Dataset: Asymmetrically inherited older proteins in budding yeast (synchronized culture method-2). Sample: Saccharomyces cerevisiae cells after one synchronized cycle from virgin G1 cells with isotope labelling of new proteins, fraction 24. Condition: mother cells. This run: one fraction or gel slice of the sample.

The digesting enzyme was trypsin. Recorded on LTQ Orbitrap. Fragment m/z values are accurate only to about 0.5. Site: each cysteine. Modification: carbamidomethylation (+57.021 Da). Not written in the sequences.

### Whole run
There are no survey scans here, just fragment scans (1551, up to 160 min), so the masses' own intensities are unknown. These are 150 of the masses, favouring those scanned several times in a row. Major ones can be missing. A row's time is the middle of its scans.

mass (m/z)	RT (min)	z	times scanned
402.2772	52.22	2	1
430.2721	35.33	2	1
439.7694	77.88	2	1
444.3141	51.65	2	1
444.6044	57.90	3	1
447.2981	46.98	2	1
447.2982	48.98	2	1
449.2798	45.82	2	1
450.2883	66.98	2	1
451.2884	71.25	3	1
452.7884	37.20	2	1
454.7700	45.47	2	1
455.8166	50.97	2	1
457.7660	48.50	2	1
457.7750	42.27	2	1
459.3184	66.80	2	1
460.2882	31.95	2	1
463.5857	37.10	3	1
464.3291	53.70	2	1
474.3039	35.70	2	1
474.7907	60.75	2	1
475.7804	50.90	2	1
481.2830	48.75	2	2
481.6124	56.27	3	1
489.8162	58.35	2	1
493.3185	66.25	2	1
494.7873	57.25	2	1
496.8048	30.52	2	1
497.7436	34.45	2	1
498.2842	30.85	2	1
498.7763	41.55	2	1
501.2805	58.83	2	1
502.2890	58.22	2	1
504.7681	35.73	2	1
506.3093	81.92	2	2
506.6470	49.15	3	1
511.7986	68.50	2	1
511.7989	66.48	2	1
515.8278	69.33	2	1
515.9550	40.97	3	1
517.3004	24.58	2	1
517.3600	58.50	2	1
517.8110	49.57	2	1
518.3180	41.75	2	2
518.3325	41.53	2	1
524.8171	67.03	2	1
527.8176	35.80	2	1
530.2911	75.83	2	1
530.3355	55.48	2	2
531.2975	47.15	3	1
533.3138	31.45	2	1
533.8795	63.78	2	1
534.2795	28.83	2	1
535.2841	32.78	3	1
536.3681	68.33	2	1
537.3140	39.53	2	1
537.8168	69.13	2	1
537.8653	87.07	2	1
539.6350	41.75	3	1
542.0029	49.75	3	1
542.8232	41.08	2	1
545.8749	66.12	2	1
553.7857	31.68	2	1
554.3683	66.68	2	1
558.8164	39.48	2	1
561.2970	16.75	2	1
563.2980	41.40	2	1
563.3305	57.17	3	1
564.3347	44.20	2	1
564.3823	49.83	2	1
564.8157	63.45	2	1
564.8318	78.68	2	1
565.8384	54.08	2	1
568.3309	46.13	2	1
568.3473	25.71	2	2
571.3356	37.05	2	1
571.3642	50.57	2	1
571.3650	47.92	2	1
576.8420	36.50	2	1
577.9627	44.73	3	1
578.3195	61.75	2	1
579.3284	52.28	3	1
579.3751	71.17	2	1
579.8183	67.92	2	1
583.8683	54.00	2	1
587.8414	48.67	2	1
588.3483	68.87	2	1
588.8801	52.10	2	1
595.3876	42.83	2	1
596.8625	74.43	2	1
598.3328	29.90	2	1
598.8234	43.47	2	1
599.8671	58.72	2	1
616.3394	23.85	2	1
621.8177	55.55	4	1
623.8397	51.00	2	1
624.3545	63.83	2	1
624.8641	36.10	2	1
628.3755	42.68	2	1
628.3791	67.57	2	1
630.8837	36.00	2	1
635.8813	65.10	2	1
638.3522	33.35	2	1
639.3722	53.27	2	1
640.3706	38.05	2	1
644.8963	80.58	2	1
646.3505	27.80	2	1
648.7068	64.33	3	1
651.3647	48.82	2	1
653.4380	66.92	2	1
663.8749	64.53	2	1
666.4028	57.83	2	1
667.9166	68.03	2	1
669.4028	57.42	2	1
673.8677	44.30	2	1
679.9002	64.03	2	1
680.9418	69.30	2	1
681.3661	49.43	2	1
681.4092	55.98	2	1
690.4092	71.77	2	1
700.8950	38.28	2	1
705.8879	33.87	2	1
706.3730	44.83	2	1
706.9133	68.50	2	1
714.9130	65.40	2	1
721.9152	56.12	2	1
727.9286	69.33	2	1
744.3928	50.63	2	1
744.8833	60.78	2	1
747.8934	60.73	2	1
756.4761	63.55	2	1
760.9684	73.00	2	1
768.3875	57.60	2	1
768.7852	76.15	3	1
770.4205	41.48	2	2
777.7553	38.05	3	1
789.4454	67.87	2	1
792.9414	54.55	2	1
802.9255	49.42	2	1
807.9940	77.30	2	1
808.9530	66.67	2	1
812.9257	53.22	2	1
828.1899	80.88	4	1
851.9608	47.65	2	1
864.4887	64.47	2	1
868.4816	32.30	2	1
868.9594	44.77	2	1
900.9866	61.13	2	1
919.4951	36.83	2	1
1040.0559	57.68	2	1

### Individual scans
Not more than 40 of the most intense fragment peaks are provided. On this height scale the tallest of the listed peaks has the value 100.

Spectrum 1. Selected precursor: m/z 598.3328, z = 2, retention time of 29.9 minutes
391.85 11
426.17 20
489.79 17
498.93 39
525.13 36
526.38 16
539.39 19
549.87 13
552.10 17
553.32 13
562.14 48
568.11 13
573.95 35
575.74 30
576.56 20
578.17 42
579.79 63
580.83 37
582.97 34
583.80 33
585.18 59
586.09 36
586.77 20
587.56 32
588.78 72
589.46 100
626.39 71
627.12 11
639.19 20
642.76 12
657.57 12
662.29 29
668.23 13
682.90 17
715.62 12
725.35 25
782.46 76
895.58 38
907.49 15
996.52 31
Peak labels:
- y3, 426.17
- y4, 539.39
- y5, 626.39
- y6, 725.35
- y7, 782.46
- y7^2, 391.85
- y8, 895.58
- y9, 996.52
- y9^2, 498.93
- b9, 907.49
- y9-H2O^2, 489.79
- prec-H2O^2, 589.46
Best hit: AQTLGVSIHNR
Probability: 0.99

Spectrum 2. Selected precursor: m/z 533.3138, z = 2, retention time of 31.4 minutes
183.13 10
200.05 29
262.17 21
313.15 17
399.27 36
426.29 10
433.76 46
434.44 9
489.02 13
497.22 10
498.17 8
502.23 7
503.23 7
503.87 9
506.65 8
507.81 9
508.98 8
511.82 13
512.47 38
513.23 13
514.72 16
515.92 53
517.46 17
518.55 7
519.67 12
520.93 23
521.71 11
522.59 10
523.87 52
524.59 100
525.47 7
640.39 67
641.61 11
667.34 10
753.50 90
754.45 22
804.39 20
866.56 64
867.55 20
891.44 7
Peak labels:
- y2, 262.17
- y3, 399.27
- y4, 512.47
- y5, 640.39
- y6, 753.50
- y7, 866.56
- y7^2, 433.76
- b2, 200.05
- b3, 313.15
- b4, 426.29
- b6, 667.34
- b7, 804.39
- b8, 891.44
- b2-NH3, 183.13
- prec-H2O^2, 524.59
- y6 isotope, 754.45
- y7 isotope, 867.55
Best hit: AQILQIHSR
Probability: 0.99

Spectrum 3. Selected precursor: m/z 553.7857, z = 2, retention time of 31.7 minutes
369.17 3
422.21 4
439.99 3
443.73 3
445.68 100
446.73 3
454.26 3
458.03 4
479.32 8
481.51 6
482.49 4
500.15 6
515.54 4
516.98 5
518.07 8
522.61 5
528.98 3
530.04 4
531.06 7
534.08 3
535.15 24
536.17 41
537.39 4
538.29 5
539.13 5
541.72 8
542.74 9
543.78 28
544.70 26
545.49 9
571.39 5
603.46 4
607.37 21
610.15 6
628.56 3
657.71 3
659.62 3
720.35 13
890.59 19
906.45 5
Peak labels:
- y3, 422.21
- y4, 479.32
- y5, 536.17
- y6, 607.37
- y7, 720.35
- y9, 906.45
- b6, 571.39
- b7, 628.56
- b4-H2O, 369.17
Best hit: ISSVLAGGSCR
Probability: 0.99

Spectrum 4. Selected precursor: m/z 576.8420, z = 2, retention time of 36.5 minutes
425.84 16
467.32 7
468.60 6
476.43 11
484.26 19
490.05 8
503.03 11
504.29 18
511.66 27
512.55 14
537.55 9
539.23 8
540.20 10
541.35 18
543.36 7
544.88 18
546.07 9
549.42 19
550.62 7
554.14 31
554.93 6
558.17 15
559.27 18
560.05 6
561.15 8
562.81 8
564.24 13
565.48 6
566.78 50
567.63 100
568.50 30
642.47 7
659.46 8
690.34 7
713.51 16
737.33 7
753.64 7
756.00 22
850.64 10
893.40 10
Peak labels:
- y5, 543.36
- y6, 642.47
- y7, 713.51
- y8, 850.64
- y8^2, 425.84
- y9^2, 476.43
- b9, 893.40
- prec-H2O^2, 567.63
Best hit: SNTHAVLVALK
Probability: 0.99

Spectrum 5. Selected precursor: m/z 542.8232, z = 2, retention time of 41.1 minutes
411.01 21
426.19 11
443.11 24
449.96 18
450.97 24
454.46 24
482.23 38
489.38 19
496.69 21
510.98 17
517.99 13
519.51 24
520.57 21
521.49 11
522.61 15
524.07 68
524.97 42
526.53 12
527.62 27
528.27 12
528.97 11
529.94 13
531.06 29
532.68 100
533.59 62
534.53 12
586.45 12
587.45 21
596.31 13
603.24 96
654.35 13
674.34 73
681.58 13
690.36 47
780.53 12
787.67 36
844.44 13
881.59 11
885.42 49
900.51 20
Peak labels:
- y5, 489.38
- y7, 603.24
- y8, 674.34
- y9, 787.67
- y10, 900.51
- y10^2, 450.97
- b5, 482.23
- b7, 596.31
- b9, 780.53
- b10, 881.59
- y6-H2O, 528.27
Best hit: AILLAGGPSTGK
Probability: 0.99

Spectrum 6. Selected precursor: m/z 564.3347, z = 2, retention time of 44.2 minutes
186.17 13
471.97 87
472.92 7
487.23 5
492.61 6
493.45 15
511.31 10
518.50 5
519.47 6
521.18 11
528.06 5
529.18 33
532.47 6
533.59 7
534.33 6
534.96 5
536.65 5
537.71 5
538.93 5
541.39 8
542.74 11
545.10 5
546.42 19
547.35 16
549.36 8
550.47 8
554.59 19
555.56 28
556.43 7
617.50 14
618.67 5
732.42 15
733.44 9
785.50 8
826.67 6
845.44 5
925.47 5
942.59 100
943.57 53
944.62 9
Peak labels:
- y5, 617.50
- y6, 732.42
- y7, 845.44
- y8, 942.59
- y8^2, 471.97
- b2, 186.17
- b5, 511.31
- b5-H2O, 493.45
- prec-H2O^2, 555.56
- y5 isotope, 618.67
- y6 isotope, 733.44
- y8 isotope, 943.57
Best hit: GKPIDMVIVR
Probability: 0.90

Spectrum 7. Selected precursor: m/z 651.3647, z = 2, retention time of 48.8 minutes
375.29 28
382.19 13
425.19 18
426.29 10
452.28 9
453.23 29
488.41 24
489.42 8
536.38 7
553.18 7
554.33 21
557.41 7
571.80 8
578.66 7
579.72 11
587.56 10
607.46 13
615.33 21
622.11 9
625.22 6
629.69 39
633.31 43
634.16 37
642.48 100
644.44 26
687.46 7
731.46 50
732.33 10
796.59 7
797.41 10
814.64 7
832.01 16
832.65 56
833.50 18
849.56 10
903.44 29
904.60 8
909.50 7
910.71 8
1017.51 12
Peak labels:
- y3, 375.29
- y4, 488.41
- y5, 587.56
- y6, 644.44
- y7, 731.46
- y8, 832.65
- y9, 903.44
- y10, 1017.51
- y12-H2O^2, 557.41
- b5-NH3, 382.19
- b6-NH3, 453.23
- b7-H2O, 553.18
- b7-NH3, 554.33
- b10-H2O, 796.59
- b10-NH3, 797.41
- b11-H2O, 909.50
- a9, 687.46
- b6-H2O or y9^2, 452.28
- prec-H2O^2, 642.48
- y4 isotope, 489.42
- y7 isotope, 732.33
- y8 isotope, 833.50
- y9 isotope, 904.60
Best hit: LGGGNATSGVISLR
Probability: 0.99

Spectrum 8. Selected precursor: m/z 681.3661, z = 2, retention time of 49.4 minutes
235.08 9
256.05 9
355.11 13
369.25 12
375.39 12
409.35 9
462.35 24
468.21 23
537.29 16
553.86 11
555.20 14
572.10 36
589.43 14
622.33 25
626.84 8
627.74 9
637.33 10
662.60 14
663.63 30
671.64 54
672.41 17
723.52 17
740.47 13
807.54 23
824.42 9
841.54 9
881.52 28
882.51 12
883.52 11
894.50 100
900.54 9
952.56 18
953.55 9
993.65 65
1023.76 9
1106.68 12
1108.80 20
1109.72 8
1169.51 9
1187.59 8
Peak labels:
- y3, 375.39
- y4, 462.35
- y5, 622.33
- y7, 807.54
- y8, 894.50
- y9, 993.65
- y10, 1106.68
- y10^2, 553.86
- y11^2, 589.43
- b3, 256.05
- b4, 369.25
- b5, 468.21
- b8, 740.47
- b9, 900.54
- b12, 1187.59
- b6-H2O, 537.29
- b8-NH3, 723.52
Best hit: AIAIVSNACSSIR
Probability: 0.99

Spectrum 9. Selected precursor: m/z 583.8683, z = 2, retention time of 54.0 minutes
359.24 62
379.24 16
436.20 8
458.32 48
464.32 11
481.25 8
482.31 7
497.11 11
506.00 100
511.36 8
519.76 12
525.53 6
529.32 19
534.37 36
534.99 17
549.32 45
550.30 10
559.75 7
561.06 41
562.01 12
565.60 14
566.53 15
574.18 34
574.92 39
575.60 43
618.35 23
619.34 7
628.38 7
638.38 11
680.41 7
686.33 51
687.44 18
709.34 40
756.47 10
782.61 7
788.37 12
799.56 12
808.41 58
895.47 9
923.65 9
Peak labels:
- y3, 359.24
- y4, 458.32
- y5, 529.32
- y6, 628.38
- y7, 756.47
- y10^2, 534.37
- b6, 638.38
- b7, 709.34
- b8, 808.41
- y10-H2O^2, 525.53
- prec-H2O^2, 574.92
Best hit: VVLVQVAVPSR
Probability: 0.99

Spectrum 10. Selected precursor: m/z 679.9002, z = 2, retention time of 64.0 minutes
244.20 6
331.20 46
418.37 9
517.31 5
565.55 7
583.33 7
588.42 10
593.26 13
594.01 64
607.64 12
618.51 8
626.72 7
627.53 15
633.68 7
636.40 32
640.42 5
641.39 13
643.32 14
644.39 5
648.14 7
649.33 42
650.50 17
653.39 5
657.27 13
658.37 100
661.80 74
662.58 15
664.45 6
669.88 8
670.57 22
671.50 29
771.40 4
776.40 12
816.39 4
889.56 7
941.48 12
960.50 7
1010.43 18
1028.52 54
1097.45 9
Peak labels:
- y2, 244.20
- y3, 331.20
- y4, 418.37
- y5, 517.31
- y6, 588.42
- y8, 776.40
- y9, 889.56
- y10, 960.50
- y12^2, 594.01
- b6, 583.33
- b8, 771.40
- b10, 941.48
- b11, 1028.52
- y7-H2O, 657.27
- y7-NH3, 658.37
- b6-H2O, 565.55
- b11-H2O, 1010.43
- b12-H2O, 1097.45
Best hit: ATILALTSAVSSPK
Probability: 0.99

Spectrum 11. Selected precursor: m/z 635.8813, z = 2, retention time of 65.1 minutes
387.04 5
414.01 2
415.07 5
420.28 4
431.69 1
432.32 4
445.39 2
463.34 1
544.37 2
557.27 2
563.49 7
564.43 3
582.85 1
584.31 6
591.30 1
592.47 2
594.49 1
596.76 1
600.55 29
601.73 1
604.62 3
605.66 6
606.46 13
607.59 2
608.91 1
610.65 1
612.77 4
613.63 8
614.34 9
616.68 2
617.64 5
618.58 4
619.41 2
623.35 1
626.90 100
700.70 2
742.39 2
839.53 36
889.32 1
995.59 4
Peak labels:
- y8, 839.53
- y8^2, 420.28
- y10, 995.59
- b4, 432.32
- b4-NH3, 415.07
- a6, 600.55
- prec-H2O^2, 626.90
Best hit: QFGVPVVVAINK
Probability: 0.90

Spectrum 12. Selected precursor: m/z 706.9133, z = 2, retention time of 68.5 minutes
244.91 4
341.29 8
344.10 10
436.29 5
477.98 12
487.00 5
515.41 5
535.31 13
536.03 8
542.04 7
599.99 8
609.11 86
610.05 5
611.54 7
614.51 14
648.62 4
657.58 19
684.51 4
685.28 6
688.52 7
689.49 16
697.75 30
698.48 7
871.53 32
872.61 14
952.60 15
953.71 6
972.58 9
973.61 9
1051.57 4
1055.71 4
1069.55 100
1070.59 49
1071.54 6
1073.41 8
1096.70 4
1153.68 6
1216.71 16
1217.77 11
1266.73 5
Peak labels:
- y9, 871.53
- y9^2, 436.29
- y10, 972.58
- y10^2, 487.00
- y11, 1069.55
- y11^2, 535.31
- y12, 1216.71
- y12^2, 609.11
- y13^2, 657.58
- b3, 344.10
- b12, 1153.68
- b13, 1266.73
- y10-H2O^2, 477.98
- y11-H2O, 1051.57
- y12-H2O^2, 599.99
- prec-H2O^2, 697.75
- y9 isotope, 872.61
- y11 isotope, 1070.59
- y12 isotope, 1217.77
Best hit: VPFPTPTTIGAAIK
Probability: 0.99

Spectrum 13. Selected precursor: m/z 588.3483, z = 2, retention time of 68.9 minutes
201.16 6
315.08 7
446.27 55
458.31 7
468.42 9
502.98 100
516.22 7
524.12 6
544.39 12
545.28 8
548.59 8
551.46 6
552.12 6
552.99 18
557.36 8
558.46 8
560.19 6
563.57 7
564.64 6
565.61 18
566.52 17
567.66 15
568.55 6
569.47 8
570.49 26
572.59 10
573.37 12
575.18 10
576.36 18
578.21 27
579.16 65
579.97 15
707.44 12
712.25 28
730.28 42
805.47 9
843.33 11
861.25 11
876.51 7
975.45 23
Peak labels:
- y3, 315.08
- y4, 446.27
- y7, 805.47
- y8, 876.51
- y9, 975.45
- b7, 730.28
- b8, 861.25
- b7-H2O, 712.25
- b8-H2O, 843.33
- prec-H2O^2, 579.16
Best hit: TVVAFIVMPAK
Probability: 0.99

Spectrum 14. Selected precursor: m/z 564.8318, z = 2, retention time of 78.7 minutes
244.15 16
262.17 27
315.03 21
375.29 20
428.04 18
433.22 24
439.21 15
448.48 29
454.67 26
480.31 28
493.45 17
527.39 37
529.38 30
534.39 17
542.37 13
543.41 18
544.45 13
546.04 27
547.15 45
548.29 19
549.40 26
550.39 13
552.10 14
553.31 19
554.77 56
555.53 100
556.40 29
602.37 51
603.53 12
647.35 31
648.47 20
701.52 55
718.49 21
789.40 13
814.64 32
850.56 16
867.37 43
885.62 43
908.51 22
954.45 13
Peak labels:
- y2, 262.17
- y3, 375.29
- y5, 602.37
- y6, 701.52
- y7, 814.64
- y8, 885.62
- b2, 244.15
- b5, 527.39
- b9, 954.45
- b8-NH3, 850.56
- prec-H2O^2, 555.53
- y5 isotope, 603.53
Best hit: GWALVNIISR
Probability: 0.99

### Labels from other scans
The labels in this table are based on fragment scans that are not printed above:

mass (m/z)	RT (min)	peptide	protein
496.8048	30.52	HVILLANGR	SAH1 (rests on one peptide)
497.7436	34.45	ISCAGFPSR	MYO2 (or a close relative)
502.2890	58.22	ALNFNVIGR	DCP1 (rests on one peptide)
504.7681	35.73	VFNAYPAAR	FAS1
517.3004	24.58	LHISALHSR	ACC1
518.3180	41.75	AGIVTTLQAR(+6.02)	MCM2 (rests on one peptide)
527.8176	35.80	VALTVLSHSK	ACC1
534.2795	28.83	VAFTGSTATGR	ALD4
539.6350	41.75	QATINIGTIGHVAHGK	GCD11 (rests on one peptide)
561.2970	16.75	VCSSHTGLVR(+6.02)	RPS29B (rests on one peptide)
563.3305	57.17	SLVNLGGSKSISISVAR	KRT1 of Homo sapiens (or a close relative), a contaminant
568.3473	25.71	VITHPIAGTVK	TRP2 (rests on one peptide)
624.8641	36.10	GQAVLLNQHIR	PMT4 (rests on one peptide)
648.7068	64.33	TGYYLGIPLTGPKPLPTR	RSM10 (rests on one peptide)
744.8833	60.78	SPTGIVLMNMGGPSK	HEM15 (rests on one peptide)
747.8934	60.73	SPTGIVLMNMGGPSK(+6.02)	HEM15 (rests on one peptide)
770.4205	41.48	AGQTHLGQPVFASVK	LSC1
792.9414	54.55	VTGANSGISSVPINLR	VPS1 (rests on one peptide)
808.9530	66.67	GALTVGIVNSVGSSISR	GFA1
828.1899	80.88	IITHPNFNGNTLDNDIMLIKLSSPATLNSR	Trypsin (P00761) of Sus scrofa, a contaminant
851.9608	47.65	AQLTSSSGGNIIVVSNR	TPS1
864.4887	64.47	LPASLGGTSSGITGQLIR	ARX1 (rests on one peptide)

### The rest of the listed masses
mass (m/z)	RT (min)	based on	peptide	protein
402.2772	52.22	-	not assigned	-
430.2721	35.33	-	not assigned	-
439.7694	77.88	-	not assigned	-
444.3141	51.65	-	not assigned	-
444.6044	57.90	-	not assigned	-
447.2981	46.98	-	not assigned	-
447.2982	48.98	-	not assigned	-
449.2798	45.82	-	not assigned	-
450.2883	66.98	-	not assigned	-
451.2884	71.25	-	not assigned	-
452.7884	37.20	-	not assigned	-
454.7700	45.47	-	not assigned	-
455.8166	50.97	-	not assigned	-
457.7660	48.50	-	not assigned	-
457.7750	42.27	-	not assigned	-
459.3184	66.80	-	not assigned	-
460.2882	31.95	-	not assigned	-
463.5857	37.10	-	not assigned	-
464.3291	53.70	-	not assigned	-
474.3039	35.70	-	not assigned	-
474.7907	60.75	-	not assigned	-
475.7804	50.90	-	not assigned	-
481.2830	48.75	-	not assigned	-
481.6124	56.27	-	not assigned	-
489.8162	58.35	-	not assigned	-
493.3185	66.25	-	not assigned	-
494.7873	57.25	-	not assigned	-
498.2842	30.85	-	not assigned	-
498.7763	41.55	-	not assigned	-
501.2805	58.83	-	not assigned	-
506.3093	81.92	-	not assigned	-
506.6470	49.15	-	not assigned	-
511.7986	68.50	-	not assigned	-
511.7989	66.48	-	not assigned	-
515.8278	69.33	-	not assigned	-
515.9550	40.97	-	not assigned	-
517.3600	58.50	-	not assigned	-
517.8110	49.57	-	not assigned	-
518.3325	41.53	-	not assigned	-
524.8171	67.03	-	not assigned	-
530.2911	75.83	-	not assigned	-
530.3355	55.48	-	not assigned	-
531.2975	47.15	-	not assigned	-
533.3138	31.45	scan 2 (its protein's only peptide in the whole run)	AQILQIHSR	RPT5 (rests on one peptide)
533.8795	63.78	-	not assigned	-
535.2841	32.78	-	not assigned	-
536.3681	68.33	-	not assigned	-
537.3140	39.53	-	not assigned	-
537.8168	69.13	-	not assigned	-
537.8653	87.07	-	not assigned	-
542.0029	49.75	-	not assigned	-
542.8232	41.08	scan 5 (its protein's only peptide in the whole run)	AILLAGGPSTGK	RVB1 (rests on one peptide)
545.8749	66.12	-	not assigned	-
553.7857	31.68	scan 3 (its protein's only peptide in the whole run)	ISSVLAGGSCR	KRT14 of Homo sapiens (or a close relative), a contaminant (rests on one peptide)
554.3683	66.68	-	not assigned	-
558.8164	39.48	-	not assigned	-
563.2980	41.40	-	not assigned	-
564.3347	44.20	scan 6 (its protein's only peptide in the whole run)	GKPIDMVIVR	LYS12 (rests on one peptide)
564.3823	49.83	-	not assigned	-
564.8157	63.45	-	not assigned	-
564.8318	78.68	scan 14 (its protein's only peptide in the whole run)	GWALVNIISR	EMC2 (rests on one peptide)
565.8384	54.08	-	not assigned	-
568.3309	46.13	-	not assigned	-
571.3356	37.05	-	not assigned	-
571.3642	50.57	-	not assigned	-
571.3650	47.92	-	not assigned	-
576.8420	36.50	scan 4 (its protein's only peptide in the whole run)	SNTHAVLVALK	PRE5 (rests on one peptide)
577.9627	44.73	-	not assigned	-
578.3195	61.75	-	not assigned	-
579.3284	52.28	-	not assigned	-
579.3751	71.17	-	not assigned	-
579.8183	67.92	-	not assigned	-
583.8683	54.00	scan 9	VVLVQVAVPSR	TPS1
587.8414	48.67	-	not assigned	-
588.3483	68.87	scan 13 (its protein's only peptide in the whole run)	TVVAFIVMPAK	GSY2 (rests on one peptide)
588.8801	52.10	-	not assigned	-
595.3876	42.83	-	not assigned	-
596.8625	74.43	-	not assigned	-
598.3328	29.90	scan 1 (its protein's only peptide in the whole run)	AQTLGVSIHNR	NUP82 (rests on one peptide)
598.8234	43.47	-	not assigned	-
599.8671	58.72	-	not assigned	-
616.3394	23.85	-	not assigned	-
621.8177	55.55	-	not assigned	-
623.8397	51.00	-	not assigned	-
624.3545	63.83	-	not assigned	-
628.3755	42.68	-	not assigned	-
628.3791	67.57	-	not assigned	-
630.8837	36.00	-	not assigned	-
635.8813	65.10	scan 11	QFGVPVVVAINK	ADE3
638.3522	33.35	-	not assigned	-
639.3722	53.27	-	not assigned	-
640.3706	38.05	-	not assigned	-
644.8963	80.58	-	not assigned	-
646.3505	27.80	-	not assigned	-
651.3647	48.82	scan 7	LGGGNATSGVISLR	MDN1
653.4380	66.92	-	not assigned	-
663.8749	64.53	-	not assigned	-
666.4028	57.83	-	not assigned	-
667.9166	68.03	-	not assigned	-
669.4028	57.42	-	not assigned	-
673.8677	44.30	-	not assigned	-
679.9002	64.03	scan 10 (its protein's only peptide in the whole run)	ATILALTSAVSSPK	GCD2 (rests on one peptide)
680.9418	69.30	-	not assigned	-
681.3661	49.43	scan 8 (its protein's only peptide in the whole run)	AIAIVSNACSSIR	UFD4 (rests on one peptide)
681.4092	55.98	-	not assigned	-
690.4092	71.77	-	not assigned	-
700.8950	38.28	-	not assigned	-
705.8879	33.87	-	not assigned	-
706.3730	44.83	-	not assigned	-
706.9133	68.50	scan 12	VPFPTPTTIGAAIK	NCP1
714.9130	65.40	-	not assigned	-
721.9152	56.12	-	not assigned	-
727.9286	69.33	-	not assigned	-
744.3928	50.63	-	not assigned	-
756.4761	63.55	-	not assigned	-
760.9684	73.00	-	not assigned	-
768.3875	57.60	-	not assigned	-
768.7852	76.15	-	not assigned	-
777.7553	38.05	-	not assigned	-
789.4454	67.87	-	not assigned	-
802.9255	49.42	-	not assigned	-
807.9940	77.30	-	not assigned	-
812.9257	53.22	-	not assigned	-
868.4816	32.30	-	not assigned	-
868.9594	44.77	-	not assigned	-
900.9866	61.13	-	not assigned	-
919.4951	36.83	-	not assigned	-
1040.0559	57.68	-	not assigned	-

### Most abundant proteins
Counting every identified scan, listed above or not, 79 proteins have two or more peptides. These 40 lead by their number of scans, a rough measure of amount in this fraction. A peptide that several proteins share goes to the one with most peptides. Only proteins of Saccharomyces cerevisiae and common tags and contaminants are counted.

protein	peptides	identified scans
Large ribosomal subunit protein uL2B (RPL2B, P0CX46)	2	40
Pyruvate kinase 1 (CDC19, P00549)	4	38
Large ribosomal subunit protein eL19A (RPL19A, P0CX82)	2	33
Small ribosomal subunit protein eS17B (RPS17B, P14127) (or a close relative)	3	26
Small ribosomal subunit protein uS13A (RPS18A, P0CX55)	2	15
Vacuolar basic amino acid transporter VSB1 (VSB1, P53273)	2	14
Small ribosomal subunit protein uS15 (RPS13, P05756)	2	14
Fatty acid synthase subunit alpha (FAS2, P19097)	5	10
Magnesium-activated aldehyde dehydrogenase, cytosolic (ALD6, P54115)	2	8
Acetyl-CoA carboxylase (ACC1, Q00955)	6	7
Trypsin (P00761, Sus scrofa), a common contaminant	3	7
Fatty acid synthase subunit beta (FAS1, P07149)	6	6
Keratin, type II cytoskeletal 1 (KRT1, P04264, Homo sapiens), a common contaminant	5	6
ATP-dependent RNA helicase eIF4A (TIF1, P10081)	2	6
Enolase 2 (ENO2, P00925)	2	6
Small ribosomal subunit protein uS4B (RPS9B, P05755) (or a close relative)	2	6
Glyceraldehyde-3-phosphate dehydrogenase 2 (TDH2, P00358) (or a close relative)	3	5
Mitochondrial phosphate carrier protein (MIR1, P23641)	3	5
Protein SCP160 (SCP160, P06105)	4	4
Large ribosomal subunit protein uL11A (RPL12A, P0CX53)	3	4
Large ribosomal subunit protein uL4A (RPL4A, P10664) (or a close relative)	2	4
Small ribosomal subunit protein uS2B (RPS0B, P46654) (or a close relative)	3	3
Transposon Ty1-DR6 Gag-Pol polyprotein (TY1B-DR6, P0C2I3) (or a close relative)	3	3
Plasma membrane ATPase 1 (PMA1, P05030)	3	3
Large ribosomal subunit protein eL8B (RPL8B, P29453)	3	3
ATP-dependent RNA helicase SUB2 (SUB2, Q07478)	3	3
Putative proline--tRNA ligase YHR020W (YHR020W, P38708)	3	3
ATP-dependent RNA helicase DED1 (DED1, P06634)	3	3
T-complex protein 1 subunit theta (CCT8, P47079)	3	3
5-methyltetrahydropteroyltriglutamate--homocysteine methyltransferase (MET6, P05694)	3	3
Large ribosomal subunit protein uL3 (RPL3, P14126)	3	3
Eukaryotic translation initiation factor 5B (FUN12, P39730)	3	3
Multifunctional protein URA2 (URA2, P07259)	3	3
Succinate--CoA ligase [ADP-forming] subunit alpha, mitochondrial (LSC1, P53598)	3	3
NADPH-dependent aldose reductase GRE3 (GRE3, P38715)	2	3
Histidine--tRNA ligase, mitochondrial (HTS1, P07263)	2	3
tRNA-aminoacylation cofactor ARC1 (ARC1, P46672)	2	3
Elongation factor 3A (YEF3, P16521)	2	3
Small ribosomal subunit protein uS8A (RPS22A, P0C0W1) (or a close relative)	2	3
Non-selective voltage-gated ion channel 1 (POR1, P04840)	2	3